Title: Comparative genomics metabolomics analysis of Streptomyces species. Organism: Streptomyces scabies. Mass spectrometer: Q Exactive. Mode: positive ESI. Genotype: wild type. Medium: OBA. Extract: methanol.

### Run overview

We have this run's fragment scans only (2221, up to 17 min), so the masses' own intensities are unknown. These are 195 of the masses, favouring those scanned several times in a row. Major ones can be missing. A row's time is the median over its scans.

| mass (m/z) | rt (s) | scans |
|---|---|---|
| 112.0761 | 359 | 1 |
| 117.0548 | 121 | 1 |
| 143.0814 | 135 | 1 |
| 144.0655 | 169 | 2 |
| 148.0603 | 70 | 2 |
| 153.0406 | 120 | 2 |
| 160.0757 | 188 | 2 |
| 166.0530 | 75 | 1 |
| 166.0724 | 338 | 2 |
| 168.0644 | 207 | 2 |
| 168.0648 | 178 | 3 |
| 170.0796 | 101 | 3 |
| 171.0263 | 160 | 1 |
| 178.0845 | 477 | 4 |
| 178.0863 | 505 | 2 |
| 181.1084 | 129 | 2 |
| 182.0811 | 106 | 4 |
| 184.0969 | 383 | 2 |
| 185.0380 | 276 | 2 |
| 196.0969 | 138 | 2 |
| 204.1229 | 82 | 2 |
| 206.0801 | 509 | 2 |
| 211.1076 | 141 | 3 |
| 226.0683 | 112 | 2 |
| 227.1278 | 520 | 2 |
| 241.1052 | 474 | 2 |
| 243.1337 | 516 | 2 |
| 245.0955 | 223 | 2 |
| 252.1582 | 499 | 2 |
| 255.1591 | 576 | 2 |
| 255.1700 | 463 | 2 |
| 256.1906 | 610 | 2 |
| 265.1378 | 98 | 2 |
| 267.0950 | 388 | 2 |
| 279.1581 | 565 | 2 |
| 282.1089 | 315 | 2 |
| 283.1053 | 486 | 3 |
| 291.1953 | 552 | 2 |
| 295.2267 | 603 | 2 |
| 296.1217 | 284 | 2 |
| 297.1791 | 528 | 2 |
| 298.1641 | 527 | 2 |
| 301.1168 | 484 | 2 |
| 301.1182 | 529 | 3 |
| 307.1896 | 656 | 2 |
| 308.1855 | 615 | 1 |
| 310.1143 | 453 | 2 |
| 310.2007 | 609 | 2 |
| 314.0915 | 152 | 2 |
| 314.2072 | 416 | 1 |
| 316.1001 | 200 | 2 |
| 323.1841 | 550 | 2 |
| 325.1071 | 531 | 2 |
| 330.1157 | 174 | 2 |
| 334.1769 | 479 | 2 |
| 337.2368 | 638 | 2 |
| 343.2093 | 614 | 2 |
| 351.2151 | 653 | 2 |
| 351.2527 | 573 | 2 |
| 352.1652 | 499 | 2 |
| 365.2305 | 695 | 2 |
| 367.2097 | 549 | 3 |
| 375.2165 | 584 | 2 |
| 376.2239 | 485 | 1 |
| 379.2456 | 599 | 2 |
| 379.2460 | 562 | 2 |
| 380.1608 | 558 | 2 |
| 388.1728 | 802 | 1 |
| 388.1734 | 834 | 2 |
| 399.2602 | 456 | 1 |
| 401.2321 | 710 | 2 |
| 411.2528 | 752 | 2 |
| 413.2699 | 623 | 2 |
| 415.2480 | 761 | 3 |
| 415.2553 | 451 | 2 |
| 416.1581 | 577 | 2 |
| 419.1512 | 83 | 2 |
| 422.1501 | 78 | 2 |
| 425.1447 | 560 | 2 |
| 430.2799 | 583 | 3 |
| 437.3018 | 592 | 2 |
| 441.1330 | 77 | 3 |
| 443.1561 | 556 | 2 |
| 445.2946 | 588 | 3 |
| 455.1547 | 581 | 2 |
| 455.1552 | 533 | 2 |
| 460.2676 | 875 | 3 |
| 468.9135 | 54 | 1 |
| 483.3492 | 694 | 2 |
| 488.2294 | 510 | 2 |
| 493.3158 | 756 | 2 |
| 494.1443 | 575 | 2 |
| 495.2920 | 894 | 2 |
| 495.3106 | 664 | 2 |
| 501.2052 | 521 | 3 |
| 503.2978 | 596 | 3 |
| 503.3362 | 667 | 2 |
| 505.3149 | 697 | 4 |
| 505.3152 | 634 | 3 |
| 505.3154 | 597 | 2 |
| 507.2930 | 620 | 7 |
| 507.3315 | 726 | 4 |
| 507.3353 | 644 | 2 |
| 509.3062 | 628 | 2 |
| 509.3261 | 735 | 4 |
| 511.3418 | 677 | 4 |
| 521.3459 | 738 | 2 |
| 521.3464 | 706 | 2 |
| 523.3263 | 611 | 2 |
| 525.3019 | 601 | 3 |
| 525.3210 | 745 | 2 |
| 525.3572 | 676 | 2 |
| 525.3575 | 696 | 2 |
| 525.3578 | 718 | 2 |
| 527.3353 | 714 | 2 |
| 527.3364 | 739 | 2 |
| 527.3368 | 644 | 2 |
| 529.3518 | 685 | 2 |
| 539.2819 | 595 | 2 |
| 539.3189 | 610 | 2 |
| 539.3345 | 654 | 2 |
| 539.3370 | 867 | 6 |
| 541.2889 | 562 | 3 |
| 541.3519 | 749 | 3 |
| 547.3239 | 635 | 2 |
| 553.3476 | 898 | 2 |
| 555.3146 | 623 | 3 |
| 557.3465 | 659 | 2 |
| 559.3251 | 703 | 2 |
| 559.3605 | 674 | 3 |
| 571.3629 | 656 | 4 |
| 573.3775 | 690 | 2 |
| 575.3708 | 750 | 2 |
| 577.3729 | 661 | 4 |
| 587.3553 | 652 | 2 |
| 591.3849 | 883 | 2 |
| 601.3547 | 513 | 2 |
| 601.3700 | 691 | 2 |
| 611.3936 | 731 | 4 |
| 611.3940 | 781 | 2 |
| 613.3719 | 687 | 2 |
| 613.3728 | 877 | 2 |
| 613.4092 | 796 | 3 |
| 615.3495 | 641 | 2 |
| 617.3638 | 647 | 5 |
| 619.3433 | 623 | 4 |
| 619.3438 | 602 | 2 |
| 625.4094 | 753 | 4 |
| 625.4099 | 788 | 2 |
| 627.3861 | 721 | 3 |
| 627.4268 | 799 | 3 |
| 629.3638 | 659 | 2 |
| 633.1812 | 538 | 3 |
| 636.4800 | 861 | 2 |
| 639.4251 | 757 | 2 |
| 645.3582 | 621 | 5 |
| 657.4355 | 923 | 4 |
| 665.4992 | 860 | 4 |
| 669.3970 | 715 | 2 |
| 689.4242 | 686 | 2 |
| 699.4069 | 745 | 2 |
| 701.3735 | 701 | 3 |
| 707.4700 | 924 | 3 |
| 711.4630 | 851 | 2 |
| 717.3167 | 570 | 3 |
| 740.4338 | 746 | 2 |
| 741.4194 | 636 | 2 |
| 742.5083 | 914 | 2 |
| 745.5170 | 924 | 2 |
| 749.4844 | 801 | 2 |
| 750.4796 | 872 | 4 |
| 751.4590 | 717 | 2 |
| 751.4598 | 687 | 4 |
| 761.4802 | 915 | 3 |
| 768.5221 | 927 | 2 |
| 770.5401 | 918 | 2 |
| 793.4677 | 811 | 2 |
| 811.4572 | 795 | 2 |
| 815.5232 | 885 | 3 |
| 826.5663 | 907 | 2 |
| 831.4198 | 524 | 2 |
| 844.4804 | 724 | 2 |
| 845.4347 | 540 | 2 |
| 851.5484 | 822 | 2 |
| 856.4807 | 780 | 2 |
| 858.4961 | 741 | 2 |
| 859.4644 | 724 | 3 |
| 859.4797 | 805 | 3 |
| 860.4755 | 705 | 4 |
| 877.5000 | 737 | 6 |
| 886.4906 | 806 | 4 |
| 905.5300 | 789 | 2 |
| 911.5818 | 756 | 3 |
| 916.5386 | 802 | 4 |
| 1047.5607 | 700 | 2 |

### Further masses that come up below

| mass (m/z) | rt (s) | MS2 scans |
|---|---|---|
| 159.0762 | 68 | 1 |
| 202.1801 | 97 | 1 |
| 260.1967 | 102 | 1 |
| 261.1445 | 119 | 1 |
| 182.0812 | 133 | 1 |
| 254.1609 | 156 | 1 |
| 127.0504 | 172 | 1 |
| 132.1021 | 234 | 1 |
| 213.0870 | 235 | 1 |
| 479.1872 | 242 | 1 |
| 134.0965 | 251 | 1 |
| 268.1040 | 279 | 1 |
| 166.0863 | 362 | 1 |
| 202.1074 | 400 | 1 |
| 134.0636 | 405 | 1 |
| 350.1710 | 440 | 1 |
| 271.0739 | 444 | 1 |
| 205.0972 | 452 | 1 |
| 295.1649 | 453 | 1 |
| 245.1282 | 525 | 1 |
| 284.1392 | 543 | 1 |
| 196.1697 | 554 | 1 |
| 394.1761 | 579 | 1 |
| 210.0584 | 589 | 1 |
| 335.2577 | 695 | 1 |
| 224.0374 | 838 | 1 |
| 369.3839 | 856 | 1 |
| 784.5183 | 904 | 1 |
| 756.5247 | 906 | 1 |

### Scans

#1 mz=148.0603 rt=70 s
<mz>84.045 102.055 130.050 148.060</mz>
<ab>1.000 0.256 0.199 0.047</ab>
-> glutamic acid, NC(CCC(=O)O)C(=O)O; C5H9NO4, [M+H]+. No standard was run. (p = 0.94).
Assigned peaks:
m/z 148.060 precursor
m/z 130.050 C5H8NO3+ (loss of H2O)
m/z 102.055 C4H8NO2+ (loss of CH2O2)
m/z 84.045 C4H6NO+ (loss of CH2O2 + H2O)
Chance of each structure for C5H9NO4 [M+H]+:
glutamic acid, NC(CCC(=O)O)C(=O)O (94%)
something else (6%)

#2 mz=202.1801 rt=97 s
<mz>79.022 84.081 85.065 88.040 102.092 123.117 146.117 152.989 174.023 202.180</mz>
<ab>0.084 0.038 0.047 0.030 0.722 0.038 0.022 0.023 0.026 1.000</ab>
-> 4-Hydroxy-1-(2-hydroxyethyl)-2,2,6,6-tetramethylpiperidine, C11H23NO2, [M+H]+, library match (level 2). SMILES CC1(C)CC(O)CC(C)(C)N1CCO Stereochemistry is not determined.
Assigned peaks:
m/z 202.180 precursor
m/z 146.117 C7H16NO2+ (loss of C4H8)
m/z 123.117 C9H15+
m/z 102.092 C5H12NO+
m/z 85.065 C5H9O+
m/z 84.081 C5H10N+ tetrahydropyridinium (piperidine type)

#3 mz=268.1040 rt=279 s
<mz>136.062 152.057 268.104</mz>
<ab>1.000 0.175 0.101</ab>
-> Tentatively Adenosine, Nc1ncnc2c1ncn2C1OC(CO)C(O)C1O (C10H13N5O4, [M+H]+). (p = 0.68). Likely class: Purine nucleosides.
Assigned peaks:
m/z 268.104 precursor
m/z 152.057 C5H6N5O+
m/z 136.062 C5H6N5+
Chance of each structure for C10H13N5O4 [M+H]+:
Adenosine, Nc1ncnc2c1ncn2C1OC(CO)C(O)C1O (68%)
something else (32%)

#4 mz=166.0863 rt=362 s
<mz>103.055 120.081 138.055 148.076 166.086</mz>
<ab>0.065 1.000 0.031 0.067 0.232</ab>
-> [M+H]+, C9H11NO2, NC(Cc1ccccc1)C(=O)O, Phenylalanine [level 2].
Assigned peaks:
m/z 166.086 precursor
m/z 120.081 C8H10N+ (loss of CH2O2)
m/z 103.055 C8H7+ (loss of CH5NO2)

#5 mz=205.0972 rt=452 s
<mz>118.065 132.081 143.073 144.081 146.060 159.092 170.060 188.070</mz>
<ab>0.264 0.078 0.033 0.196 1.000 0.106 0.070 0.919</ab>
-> C11H12N2O2, seen as [M+H]+. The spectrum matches Tryptophan, NC(Cc1c[nH]c2ccccc12)C(=O)O (MSI level 2). Could also be O=C(O)CNCc1c[nH]c2ccccc12. Class: Indoles and derivatives.
Assigned peaks:
m/z 188.070 C11H10NO2+ (loss of NH3)
m/z 170.060 C11H8NO+ (loss of H2O + NH3)
m/z 159.092 C10H11N2+ (loss of CH2O2)
m/z 146.060 C9H8NO+ (loss of C2H5NO)
m/z 144.081 C10H10N+ (loss of CH3NO2)
m/z 132.081 C9H10N+ (loss of C2H3NO2)
m/z 118.065 C8H8N+ (loss of C3H5NO2)

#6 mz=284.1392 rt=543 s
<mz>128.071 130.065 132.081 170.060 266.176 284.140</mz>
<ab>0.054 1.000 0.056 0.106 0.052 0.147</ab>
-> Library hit: cyclo(L-Trp-L-Pro); C16H17N3O2; [M+H]+; c1ccc2[nH]cc(CC3NC(=O)C4CCCN4C3=O)c2c1.
Assigned peaks:
m/z 284.140 precursor
m/z 170.060 C11H8NO+
m/z 132.081 C9H10N+ from *Cc1c[nH]c2ccccc12
m/z 130.065 C9H8N+ indolylmethyl (quinolinium)

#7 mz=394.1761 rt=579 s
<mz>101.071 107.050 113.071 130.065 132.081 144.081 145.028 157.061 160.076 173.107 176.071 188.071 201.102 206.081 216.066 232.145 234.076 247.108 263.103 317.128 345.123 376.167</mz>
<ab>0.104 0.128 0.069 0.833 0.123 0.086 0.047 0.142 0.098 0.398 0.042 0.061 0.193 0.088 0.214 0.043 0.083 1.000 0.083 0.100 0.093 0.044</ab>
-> Tentatively p-Thaxtomin A, CN1C(=O)C(O)(Cc2cccc(O)c2)N(C)C(=O)C1Cc1c[nH]c2ccccc12 or a related isomer (C22H23N3O4, [M+H]+). (p = 0.50). Likely class: Carboxylic acids and derivatives.
Assigned peaks:
m/z 376.167 C22H22N3O3+ (loss of H2O)
m/z 345.123 C21H17N2O3+
m/z 317.128 C20H17N2O2+ (loss of C2H7NO2)
m/z 263.103 C13H15N2O4+
m/z 247.108 C13H15N2O3+
m/z 234.076 C12H12NO4+
m/z 232.145 C13H18N3O+
m/z 216.066 C12H10NO3+
m/z 206.081 C11H12NO3+
m/z 201.102 C12H13N2O+
m/z 188.071 C11H10NO2+
m/z 176.071 C10H10NO2+
m/z 173.107 C11H13N2+
m/z 160.076 C10H10NO+
m/z 157.061 C6H9N2O3+
m/z 145.028 C9H5O2+
m/z 144.081 C10H10N+
m/z 132.081 C9H10N+
m/z 130.065 C9H8N+
m/z 113.071 C5H9N2O+
m/z 107.050 C7H7O+
m/z 101.071 C4H9N2O+
Chance of each structure for C22H23N3O4 [M+H]+:
p-Thaxtomin A, CN1C(=O)C(O)(Cc2cccc(O)c2)N(C)C(=O)C1Cc1c[nH]c2ccccc12 (13%)
something else (87%)

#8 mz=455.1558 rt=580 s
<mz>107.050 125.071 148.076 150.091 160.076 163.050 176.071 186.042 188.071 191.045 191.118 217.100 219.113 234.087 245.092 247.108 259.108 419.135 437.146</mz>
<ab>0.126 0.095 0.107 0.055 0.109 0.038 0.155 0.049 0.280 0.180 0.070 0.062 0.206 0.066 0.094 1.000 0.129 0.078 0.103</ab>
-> C22H22N4O7, seen as [M+H]+. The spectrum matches 3,4-Dihydroxyphenyl-thaxtomin A, CN1C(=O)C(O)(Cc2ccc(O)c(O)c2)N(C)C(=O)C1Cc1c[nH]c2cccc([N+](=O)[O-])c12 (MSI level 2).
Assigned peaks:
m/z 437.146 C22H21N4O6+ (loss of H2O)
m/z 419.135 C22H19N4O5+ (loss of 2 H2O)
m/z 259.108 C14H15N2O3+
m/z 247.108 C13H15N2O3+
m/z 245.092 C13H13N2O3+
m/z 219.113 C12H15N2O2+
m/z 191.118 C11H15N2O+
m/z 191.045 C9H7N2O3+
m/z 188.071 C11H10NO2+
m/z 176.071 C10H10NO2+
m/z 163.050 C8H7N2O2+ from *c1c[nH]c2cccc([N+](=O)[O-])c12
m/z 160.076 C10H10NO+
m/z 150.091 C9H12NO+
m/z 148.076 C9H10NO+
m/z 125.071 C6H9N2O+
m/z 107.050 C7H7O+ hydroxybenzyl

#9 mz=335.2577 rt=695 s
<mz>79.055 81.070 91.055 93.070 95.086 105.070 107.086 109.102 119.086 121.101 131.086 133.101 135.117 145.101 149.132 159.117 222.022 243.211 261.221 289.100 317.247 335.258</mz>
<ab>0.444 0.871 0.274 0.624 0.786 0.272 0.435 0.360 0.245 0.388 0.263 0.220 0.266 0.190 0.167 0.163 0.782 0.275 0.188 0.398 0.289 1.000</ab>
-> A weak lead: MG 18:3, C21H36O4, [M+H-H2O]+. (p = 0.67).
Assigned peaks:
m/z 335.258 precursor
m/z 317.247 C21H33O2+ (loss of H2O)
m/z 261.221 C18H29O+ (loss of C3H6O2)
m/z 243.211 C18H27+ (loss of C3H8O3)
m/z 159.117 C12H15+
m/z 149.132 C11H17+
m/z 145.101 C11H13+
m/z 135.117 C10H15+
m/z 133.101 C10H13+
m/z 131.086 C10H11+
m/z 121.101 C9H13+
m/z 119.086 C9H11+
m/z 109.102 C8H13+
m/z 107.086 C8H11+
m/z 105.070 C8H9+
m/z 95.086 C7H11+
m/z 93.070 C7H9+
m/z 91.055 C7H7+
m/z 81.070 C6H9+
m/z 79.055 C6H7+

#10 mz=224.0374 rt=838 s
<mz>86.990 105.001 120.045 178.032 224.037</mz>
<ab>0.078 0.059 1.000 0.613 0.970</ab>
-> Dihydroaeruginoic acid, O=C(O)C1CSC(c2ccccc2O)=N1; C10H9NO3S, [M+H]+. No standard was run. (p = 0.93).
Assigned peaks:
m/z 224.037 precursor
m/z 178.032 C9H8NOS+ (loss of CH2O2)
m/z 120.045 C7H6NO+
m/z 105.001 C3H5O2S+
m/z 86.990 C3H3OS+
Chance of each structure for C10H9NO3S [M+H]+:
Dihydroaeruginoic acid, O=C(O)C1CSC(c2ccccc2O)=N1 (93%)
something else (7%)

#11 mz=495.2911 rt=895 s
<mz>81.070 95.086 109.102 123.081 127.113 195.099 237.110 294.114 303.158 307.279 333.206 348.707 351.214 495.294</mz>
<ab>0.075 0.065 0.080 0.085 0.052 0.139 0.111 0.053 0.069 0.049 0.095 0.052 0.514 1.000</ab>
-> Tentatively CCC(OC)C(C)C1OC1C(O)C(C)C=CC=C(C)C1OC(OC)C(OC)C(OC)C1OC or a related isomer (C25H44O8, [M+Na]+). This scan alone may not settle the call. (p = 0.54).
Assigned peaks:
m/z 495.294 precursor
m/z 351.214 C18H32NaO5+
m/z 303.158 C16H24NaO4+
m/z 237.110 C11H18NaO4+
m/z 195.099 C9H16NaO3+
m/z 123.081 C8H11O+
m/z 109.102 C8H13+
m/z 95.086 C7H11+
m/z 81.070 C6H9+

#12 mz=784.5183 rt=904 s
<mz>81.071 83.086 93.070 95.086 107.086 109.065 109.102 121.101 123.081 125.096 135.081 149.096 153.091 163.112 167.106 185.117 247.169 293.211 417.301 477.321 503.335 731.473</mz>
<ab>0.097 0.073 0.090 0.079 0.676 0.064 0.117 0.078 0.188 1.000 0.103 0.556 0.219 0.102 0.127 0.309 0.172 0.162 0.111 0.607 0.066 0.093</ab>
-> Tentatively COC1CC(CC2CCC(C)C(C(C)C(=O)O)O2)OC2(OC(C)(C3CCC(C)(C4OC(C5OC(O)(COC(C)=O)C(C)CC5C)CC4C)O3)CC2C)C1C or a related isomer (C42H70O12, [M+NH4]+). (p = 0.52).
Assigned peaks:
m/z 731.473 C42H67O10+ (loss of 2 H2O + NH3)
m/z 477.321 C28H45O6+
m/z 417.301 C26H41O4+
m/z 293.211 C18H29O3+
m/z 247.169 C16H23O2+
m/z 185.117 C10H17O3+
m/z 167.106 C10H15O2+
m/z 163.112 C11H15O+
m/z 153.091 C9H13O2+
m/z 149.096 C10H13O+
m/z 135.081 C9H11O+
m/z 125.096 C8H13O+
m/z 123.081 C8H11O+
m/z 121.101 C9H13+
m/z 109.102 C8H13+
m/z 109.065 C7H9O+
m/z 107.086 C8H11+
m/z 95.086 C7H11+
m/z 93.070 C7H9+
m/z 83.086 C6H11+
m/z 81.071 C6H9+
Chance of each structure for C42H70O12 [M+NH4]+:
COC1CC(CC2CCC(C)C(C(C)C(=O)O)O2)OC2(OC(C)(C3CCC(C)(C4OC(C5OC(O)(COC(C)=O)C(C)CC5C)CC4C)O3)CC2C)C1C (39%)
something else (61%)

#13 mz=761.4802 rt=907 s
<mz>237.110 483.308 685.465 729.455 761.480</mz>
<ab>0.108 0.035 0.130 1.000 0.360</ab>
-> Tentatively COC1CC(CC2CCC(C)C(C(C)C(=O)O)O2)OC2(OC(C)(C3CCC(C)(C4OC(C5OC(CO)(OC)C(C)CC5C)CC4C)O3)CC2C)C1C or a related isomer (C41H70O11, [M+Na]+). (p = 0.51).
Assigned peaks:
m/z 761.480 precursor
m/z 729.455 C40H66NaO10+ (loss of CH4O)
m/z 685.465 C39H66NaO8+ (loss of C2H4O3)
m/z 237.110 C11H18NaO4+
Chance of each structure for C41H70O11 [M+Na]+:
COC1CC(CC2CCC(C)C(C(C)C(=O)O)O2)OC2(OC(C)(C3CCC(C)(C4OC(C5OC(CO)(OC)C(C)CC5C)CC4C)O3)CC2C)C1C (9%)
COC1CC(CC2CCC(C)C(C(C)C(=O)O)O2)OC2(OC(C)(C3CCC(C)(C4OC(C5OC(OC)(OC)C(C)CC5C)CC4C)O3)CC2C)C1C (in silico) (4%)
something else (87%)

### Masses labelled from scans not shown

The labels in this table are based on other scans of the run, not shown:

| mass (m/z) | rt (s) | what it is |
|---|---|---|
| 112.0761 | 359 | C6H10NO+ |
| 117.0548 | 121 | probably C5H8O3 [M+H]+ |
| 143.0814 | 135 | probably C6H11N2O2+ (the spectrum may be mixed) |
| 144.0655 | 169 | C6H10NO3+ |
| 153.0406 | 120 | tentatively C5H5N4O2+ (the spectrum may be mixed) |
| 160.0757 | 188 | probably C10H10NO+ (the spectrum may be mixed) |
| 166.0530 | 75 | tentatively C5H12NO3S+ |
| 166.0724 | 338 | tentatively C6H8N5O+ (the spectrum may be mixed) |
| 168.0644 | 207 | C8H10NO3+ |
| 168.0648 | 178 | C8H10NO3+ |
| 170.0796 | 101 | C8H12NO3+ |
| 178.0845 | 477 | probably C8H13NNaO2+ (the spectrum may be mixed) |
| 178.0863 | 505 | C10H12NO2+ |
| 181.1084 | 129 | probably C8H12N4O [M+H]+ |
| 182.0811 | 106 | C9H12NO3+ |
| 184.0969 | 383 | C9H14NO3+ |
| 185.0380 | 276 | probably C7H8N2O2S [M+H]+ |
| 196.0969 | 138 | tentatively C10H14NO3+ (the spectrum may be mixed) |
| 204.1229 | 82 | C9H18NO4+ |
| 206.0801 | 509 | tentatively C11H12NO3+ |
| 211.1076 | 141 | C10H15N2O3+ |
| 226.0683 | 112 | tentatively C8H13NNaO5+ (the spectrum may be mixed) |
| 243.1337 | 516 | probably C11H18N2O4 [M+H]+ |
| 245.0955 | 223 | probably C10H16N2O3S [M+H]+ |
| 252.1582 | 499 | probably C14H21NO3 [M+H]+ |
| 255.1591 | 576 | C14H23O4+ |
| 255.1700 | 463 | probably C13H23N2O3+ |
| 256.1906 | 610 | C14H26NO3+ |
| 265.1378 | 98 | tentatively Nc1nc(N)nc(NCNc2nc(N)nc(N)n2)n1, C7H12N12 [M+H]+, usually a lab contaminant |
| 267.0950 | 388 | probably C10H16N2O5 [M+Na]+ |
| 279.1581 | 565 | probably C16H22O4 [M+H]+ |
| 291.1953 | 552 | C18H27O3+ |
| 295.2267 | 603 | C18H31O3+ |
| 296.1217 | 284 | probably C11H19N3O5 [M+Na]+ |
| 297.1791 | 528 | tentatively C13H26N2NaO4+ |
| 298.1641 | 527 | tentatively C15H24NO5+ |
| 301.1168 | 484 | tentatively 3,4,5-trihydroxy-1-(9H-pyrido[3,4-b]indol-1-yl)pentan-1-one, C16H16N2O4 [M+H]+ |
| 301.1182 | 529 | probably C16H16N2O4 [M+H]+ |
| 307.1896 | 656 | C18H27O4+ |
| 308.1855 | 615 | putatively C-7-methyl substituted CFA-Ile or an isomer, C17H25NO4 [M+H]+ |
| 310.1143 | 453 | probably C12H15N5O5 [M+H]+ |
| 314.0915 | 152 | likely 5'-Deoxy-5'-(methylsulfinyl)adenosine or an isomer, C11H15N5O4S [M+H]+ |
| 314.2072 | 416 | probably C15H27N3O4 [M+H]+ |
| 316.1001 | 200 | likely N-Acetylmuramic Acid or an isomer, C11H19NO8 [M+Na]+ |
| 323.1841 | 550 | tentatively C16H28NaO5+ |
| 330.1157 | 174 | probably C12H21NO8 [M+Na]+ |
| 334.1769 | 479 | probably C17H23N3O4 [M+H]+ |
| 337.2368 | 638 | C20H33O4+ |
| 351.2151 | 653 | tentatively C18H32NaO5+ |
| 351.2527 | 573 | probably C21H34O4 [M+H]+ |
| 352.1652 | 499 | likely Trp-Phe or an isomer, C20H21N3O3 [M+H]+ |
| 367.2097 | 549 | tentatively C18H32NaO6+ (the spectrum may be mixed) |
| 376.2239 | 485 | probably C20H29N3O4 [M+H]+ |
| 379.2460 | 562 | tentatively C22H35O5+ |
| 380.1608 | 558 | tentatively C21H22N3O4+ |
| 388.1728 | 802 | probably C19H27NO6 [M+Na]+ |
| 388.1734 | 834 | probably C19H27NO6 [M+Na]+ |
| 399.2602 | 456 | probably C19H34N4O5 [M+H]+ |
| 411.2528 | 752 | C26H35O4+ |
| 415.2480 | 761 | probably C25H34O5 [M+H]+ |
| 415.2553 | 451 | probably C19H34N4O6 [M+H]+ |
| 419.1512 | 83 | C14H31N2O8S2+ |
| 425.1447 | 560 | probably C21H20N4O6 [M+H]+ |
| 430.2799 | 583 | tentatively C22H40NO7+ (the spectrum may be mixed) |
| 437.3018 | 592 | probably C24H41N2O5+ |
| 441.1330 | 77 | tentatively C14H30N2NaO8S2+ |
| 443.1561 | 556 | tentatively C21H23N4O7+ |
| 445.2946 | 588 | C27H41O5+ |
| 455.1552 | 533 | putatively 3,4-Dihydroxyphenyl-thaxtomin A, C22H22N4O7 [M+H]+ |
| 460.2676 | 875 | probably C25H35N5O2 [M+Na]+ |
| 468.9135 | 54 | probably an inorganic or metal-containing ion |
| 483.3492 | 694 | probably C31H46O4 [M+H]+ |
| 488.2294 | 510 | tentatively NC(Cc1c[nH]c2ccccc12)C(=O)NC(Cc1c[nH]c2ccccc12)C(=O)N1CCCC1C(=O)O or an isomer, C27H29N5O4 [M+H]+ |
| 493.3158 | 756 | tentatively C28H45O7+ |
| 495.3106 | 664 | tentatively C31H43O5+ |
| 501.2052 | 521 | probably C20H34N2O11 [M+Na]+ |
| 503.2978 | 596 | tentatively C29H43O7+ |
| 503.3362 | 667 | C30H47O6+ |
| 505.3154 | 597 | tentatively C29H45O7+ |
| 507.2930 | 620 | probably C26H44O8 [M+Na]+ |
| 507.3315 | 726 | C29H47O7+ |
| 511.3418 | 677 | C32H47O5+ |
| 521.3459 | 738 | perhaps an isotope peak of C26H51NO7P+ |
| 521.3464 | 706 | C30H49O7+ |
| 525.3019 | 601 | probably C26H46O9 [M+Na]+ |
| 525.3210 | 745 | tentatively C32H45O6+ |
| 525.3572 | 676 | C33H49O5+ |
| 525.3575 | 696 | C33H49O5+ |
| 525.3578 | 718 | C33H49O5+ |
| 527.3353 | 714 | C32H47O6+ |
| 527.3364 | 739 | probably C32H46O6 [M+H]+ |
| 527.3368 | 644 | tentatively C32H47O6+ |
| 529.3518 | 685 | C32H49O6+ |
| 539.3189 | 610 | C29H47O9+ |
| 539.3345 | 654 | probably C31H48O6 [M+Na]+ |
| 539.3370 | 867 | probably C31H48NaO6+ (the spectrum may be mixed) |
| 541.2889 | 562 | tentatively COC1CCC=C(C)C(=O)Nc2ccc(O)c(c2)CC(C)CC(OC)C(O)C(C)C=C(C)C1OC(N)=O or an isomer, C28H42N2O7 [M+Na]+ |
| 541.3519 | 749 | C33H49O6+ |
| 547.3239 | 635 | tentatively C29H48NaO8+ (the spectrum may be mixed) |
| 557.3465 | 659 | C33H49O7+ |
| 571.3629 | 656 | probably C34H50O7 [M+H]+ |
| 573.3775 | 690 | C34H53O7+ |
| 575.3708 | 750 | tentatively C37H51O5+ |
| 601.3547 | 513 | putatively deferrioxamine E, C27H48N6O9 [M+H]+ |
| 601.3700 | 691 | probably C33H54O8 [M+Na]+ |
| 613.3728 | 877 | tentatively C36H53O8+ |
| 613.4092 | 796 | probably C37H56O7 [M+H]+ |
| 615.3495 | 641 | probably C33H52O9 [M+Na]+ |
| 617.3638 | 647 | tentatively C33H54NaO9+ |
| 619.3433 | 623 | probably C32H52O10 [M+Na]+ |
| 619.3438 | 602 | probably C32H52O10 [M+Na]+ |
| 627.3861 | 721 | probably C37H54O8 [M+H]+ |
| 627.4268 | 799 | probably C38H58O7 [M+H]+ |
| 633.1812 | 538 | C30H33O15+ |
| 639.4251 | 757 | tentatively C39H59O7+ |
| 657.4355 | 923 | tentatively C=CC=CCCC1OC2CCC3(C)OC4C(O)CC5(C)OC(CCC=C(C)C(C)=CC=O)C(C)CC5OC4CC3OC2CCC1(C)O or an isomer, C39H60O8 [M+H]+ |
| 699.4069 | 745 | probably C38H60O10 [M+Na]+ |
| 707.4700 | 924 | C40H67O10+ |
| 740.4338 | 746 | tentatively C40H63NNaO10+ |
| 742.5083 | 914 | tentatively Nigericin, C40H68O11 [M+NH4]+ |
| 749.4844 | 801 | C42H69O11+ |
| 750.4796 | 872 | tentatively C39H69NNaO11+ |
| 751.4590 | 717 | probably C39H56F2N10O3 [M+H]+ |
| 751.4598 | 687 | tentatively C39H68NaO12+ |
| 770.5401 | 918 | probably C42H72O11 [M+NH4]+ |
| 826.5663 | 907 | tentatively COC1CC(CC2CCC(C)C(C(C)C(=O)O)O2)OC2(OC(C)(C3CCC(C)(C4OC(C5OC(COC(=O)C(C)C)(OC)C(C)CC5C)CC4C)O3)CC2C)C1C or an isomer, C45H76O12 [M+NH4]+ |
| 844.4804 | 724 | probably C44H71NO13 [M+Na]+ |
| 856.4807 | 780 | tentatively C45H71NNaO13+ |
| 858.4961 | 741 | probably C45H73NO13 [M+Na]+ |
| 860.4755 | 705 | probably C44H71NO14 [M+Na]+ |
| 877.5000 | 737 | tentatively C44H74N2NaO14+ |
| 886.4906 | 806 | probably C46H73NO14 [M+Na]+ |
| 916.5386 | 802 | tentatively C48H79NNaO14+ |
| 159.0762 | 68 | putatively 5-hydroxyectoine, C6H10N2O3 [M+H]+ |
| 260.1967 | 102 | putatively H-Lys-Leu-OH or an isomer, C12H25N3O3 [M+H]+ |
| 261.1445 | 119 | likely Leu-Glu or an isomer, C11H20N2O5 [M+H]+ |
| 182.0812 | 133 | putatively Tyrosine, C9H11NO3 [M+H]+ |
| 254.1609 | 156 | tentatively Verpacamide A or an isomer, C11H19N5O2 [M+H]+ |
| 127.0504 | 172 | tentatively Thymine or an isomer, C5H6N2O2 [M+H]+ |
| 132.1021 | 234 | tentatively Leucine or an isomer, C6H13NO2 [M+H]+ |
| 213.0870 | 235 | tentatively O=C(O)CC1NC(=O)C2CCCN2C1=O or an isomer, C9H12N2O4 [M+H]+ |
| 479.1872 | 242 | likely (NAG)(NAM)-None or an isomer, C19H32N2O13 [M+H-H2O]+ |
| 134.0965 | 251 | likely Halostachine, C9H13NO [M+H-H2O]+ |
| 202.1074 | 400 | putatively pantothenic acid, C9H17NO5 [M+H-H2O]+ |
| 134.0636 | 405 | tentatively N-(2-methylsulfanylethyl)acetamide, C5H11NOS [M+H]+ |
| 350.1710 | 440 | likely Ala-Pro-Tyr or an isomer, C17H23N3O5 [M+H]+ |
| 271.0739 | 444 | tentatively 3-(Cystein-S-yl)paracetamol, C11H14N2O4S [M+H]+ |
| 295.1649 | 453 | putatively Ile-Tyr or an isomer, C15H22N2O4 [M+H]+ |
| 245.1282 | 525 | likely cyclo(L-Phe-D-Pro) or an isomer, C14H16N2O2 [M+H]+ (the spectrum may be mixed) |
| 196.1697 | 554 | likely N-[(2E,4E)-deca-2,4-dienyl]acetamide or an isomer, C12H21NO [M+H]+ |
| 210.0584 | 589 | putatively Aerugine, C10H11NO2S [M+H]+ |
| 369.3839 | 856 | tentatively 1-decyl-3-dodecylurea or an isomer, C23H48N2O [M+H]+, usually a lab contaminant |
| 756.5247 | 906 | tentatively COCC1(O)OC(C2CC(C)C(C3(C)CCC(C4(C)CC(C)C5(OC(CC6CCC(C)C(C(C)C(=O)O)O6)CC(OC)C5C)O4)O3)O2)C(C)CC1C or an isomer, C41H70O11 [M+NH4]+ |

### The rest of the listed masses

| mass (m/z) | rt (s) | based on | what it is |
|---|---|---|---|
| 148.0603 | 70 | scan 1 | glutamic acid, C5H9NO4 [M+H]+ |
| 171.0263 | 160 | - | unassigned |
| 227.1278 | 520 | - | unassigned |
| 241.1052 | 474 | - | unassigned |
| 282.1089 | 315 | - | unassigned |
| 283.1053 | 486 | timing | probably [M+H-H2O]+ of the molecule that gives 301.1168 (C16H16N2O4) |
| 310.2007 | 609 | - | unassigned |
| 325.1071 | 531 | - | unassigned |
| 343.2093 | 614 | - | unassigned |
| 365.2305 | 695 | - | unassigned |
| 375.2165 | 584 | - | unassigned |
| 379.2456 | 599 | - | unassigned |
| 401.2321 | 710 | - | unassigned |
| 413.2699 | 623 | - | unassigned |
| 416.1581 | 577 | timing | probably [M+Na]+ of the molecule that gives 394.1761 (tentatively p-Thaxtomin A or an isomer) |
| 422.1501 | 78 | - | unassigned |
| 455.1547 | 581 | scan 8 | putatively 3,4-Dihydroxyphenyl-thaxtomin A, C22H22N4O7 [M+H]+ |
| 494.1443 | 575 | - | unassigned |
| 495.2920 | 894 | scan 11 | tentatively CCC(OC)C(C)C1OC1C(O)C(C)C=CC=C(C)C1OC(OC)C(OC)C(OC)C1OC or an isomer, C25H44O8 [M+Na]+ |
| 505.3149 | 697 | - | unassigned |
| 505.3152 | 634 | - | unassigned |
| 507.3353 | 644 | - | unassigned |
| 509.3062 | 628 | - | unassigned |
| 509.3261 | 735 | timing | probably [M+H-H2O]+ of the molecule that gives 527.3364 (C32H46O6) |
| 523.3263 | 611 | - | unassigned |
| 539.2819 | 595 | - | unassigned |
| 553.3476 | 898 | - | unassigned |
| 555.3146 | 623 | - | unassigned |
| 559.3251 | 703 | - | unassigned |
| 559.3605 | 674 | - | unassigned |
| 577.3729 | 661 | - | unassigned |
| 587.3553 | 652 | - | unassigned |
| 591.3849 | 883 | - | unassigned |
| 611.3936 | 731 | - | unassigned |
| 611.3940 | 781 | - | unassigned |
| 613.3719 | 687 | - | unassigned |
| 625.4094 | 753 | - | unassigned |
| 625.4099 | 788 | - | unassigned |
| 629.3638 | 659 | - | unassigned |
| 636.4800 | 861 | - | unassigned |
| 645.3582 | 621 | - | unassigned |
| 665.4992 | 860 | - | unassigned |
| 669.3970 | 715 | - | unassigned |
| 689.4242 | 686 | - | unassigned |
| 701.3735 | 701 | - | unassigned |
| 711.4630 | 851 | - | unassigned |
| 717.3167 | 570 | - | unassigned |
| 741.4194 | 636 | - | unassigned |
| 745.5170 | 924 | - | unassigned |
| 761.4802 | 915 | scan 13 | tentatively COC1CC(CC2CCC(C)C(C(C)C(=O)O)O2)OC2(OC(C)(C3CCC(C)(C4OC(C5OC(CO)(OC)C(C)CC5C)CC4C)O3)CC2C)C1C or an isomer, C41H70O11 [M+Na]+ |
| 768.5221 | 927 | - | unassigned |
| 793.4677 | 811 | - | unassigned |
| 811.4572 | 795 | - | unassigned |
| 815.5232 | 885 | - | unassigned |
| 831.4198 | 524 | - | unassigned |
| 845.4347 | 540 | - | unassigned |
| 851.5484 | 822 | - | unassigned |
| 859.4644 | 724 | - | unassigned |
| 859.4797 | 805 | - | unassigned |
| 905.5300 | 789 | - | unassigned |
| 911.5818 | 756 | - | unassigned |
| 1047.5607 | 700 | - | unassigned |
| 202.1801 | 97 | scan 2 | putatively 4-Hydroxy-1-(2-hydroxyethyl)-2,2,6,6-tetramethylpiperidine, C11H23NO2 [M+H]+, usually a lab contaminant |
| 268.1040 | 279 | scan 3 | tentatively Adenosine, C10H13N5O4 [M+H]+ |
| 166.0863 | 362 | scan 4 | putatively Phenylalanine, C9H11NO2 [M+H]+ |
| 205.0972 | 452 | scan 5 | putatively Tryptophan or an isomer, C11H12N2O2 [M+H]+ |
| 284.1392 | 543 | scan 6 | putatively cyclo(L-Trp-L-Pro), C16H17N3O2 [M+H]+ |
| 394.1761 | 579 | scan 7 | tentatively p-Thaxtomin A or an isomer, C22H23N3O4 [M+H]+ |
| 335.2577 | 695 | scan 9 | tentatively MG 18:3, C21H36O4 [M+H-H2O]+ |
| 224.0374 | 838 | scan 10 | Dihydroaeruginoic acid, C10H9NO3S [M+H]+ |
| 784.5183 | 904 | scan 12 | tentatively COC1CC(CC2CCC(C)C(C(C)C(=O)O)O2)OC2(OC(C)(C3CCC(C)(C4OC(C5OC(O)(COC(C)=O)C(C)CC5C)CC4C)O3)CC2C)C1C or an isomer, C42H70O12 [M+NH4]+ |

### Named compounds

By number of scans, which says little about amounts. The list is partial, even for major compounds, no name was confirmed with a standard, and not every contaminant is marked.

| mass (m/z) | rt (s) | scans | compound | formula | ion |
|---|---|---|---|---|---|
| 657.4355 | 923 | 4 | tentatively C=CC=CCCC1OC2CCC3(C)OC4C(O)CC5(C)OC(CCC=C(C)C(C)=CC=O)C(C)CC5OC4CC3OC2CCC1(C)O or an isomer | C39H60O8 | [M+H]+ |
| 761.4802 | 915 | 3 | tentatively COC1CC(CC2CCC(C)C(C(C)C(=O)O)O2)OC2(OC(C)(C3CCC(C)(C4OC(C5OC(CO)(OC)C(C)CC5C)CC4C)O3)CC2C)C1C or an isomer | C41H70O11 | [M+Na]+ |
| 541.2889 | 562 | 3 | tentatively COC1CCC=C(C)C(=O)Nc2ccc(O)c(c2)CC(C)CC(OC)C(O)C(C)C=C(C)C1OC(N)=O or an isomer | C28H42N2O7 | [M+Na]+ |
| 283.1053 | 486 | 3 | tentatively 3,4,5-trihydroxy-1-(9H-pyrido[3,4-b]indol-1-yl)pentan-1-one | C16H16N2O4 | probably [M+H-H2O]+ |
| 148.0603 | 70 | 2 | glutamic acid | C5H9NO4 | [M+H]+ |
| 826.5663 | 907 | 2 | tentatively COC1CC(CC2CCC(C)C(C(C)C(=O)O)O2)OC2(OC(C)(C3CCC(C)(C4OC(C5OC(COC(=O)C(C)C)(OC)C(C)CC5C)CC4C)O3)CC2C)C1C or an isomer | C45H76O12 | [M+NH4]+ |
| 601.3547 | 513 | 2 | putatively deferrioxamine E | C27H48N6O9 | [M+H]+ |
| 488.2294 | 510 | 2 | tentatively NC(Cc1c[nH]c2ccccc12)C(=O)NC(Cc1c[nH]c2ccccc12)C(=O)N1CCCC1C(=O)O or an isomer | C27H29N5O4 | [M+H]+ |
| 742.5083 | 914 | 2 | tentatively Nigericin | C40H68O11 | [M+NH4]+ |
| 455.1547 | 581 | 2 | putatively 3,4-Dihydroxyphenyl-thaxtomin A | C22H22N4O7 | [M+H]+ |
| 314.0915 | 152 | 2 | likely 5'-Deoxy-5'-(methylsulfinyl)adenosine or an isomer | C11H15N5O4S | [M+H]+ |
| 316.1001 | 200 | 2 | likely N-Acetylmuramic Acid or an isomer | C11H19NO8 | [M+Na]+ |
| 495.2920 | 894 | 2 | tentatively CCC(OC)C(C)C1OC1C(O)C(C)C=CC=C(C)C1OC(OC)C(OC)C(OC)C1OC or an isomer | C25H44O8 | [M+Na]+ |
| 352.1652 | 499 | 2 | likely Trp-Phe or an isomer | C20H21N3O3 | [M+H]+ |
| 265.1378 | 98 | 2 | tentatively Nc1nc(N)nc(NCNc2nc(N)nc(N)n2)n1, usually a lab contaminant | C7H12N12 | [M+H]+ |
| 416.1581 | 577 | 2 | tentatively p-Thaxtomin A or an isomer | C22H23N3O4 | probably [M+Na]+ |
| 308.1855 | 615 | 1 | putatively C-7-methyl substituted CFA-Ile or an isomer | C17H25NO4 | [M+H]+ |
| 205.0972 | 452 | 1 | putatively Tryptophan or an isomer | C11H12N2O2 | [M+H]+ |
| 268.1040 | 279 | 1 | tentatively Adenosine | C10H13N5O4 | [M+H]+ |
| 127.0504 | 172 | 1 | tentatively Thymine or an isomer | C5H6N2O2 | [M+H]+ |
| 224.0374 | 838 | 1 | Dihydroaeruginoic acid | C10H9NO3S | [M+H]+ |
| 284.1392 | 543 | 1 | putatively cyclo(L-Trp-L-Pro) | C16H17N3O2 | [M+H]+ |
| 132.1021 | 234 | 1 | tentatively Leucine or an isomer | C6H13NO2 | [M+H]+ |
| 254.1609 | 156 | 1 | tentatively Verpacamide A or an isomer | C11H19N5O2 | [M+H]+ |
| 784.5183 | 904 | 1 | tentatively COC1CC(CC2CCC(C)C(C(C)C(=O)O)O2)OC2(OC(C)(C3CCC(C)(C4OC(C5OC(O)(COC(C)=O)C(C)CC5C)CC4C)O3)CC2C)C1C or an isomer | C42H70O12 | [M+NH4]+ |
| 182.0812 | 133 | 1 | putatively Tyrosine | C9H11NO3 | [M+H]+ |
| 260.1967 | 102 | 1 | putatively H-Lys-Leu-OH or an isomer | C12H25N3O3 | [M+H]+ |
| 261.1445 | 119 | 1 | likely Leu-Glu or an isomer | C11H20N2O5 | [M+H]+ |
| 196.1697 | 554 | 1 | likely N-[(2E,4E)-deca-2,4-dienyl]acetamide or an isomer | C12H21NO | [M+H]+ |
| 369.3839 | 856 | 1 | tentatively 1-decyl-3-dodecylurea or an isomer, usually a lab contaminant | C23H48N2O | [M+H]+ |
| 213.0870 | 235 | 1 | tentatively O=C(O)CC1NC(=O)C2CCCN2C1=O or an isomer | C9H12N2O4 | [M+H]+ |
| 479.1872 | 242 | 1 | likely (NAG)(NAM)-None or an isomer | C19H32N2O13 | [M+H-H2O]+ |
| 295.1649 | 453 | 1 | putatively Ile-Tyr or an isomer | C15H22N2O4 | [M+H]+ |
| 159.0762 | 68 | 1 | putatively 5-hydroxyectoine | C6H10N2O3 | [M+H]+ |
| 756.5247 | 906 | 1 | tentatively COCC1(O)OC(C2CC(C)C(C3(C)CCC(C4(C)CC(C)C5(OC(CC6CCC(C)C(C(C)C(=O)O)O6)CC(OC)C5C)O4)O3)O2)C(C)CC1C or an isomer | C41H70O11 | [M+NH4]+ |
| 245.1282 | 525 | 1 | likely cyclo(L-Phe-D-Pro) or an isomer (the spectrum may be mixed) | C14H16N2O2 | [M+H]+ |
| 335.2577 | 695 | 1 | tentatively MG 18:3 | C21H36O4 | [M+H-H2O]+ |
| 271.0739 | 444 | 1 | tentatively 3-(Cystein-S-yl)paracetamol | C11H14N2O4S | [M+H]+ |
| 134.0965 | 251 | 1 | likely Halostachine | C9H13NO | [M+H-H2O]+ |
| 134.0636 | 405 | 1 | tentatively N-(2-methylsulfanylethyl)acetamide | C5H11NOS | [M+H]+ |
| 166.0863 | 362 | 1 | putatively Phenylalanine | C9H11NO2 | [M+H]+ |
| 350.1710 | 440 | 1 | likely Ala-Pro-Tyr or an isomer | C17H23N3O5 | [M+H]+ |
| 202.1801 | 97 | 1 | putatively 4-Hydroxy-1-(2-hydroxyethyl)-2,2,6,6-tetramethylpiperidine, usually a lab contaminant | C11H23NO2 | [M+H]+ |
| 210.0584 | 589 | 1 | putatively Aerugine | C10H11NO2S | [M+H]+ |
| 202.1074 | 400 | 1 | putatively pantothenic acid | C9H17NO5 | [M+H-H2O]+ |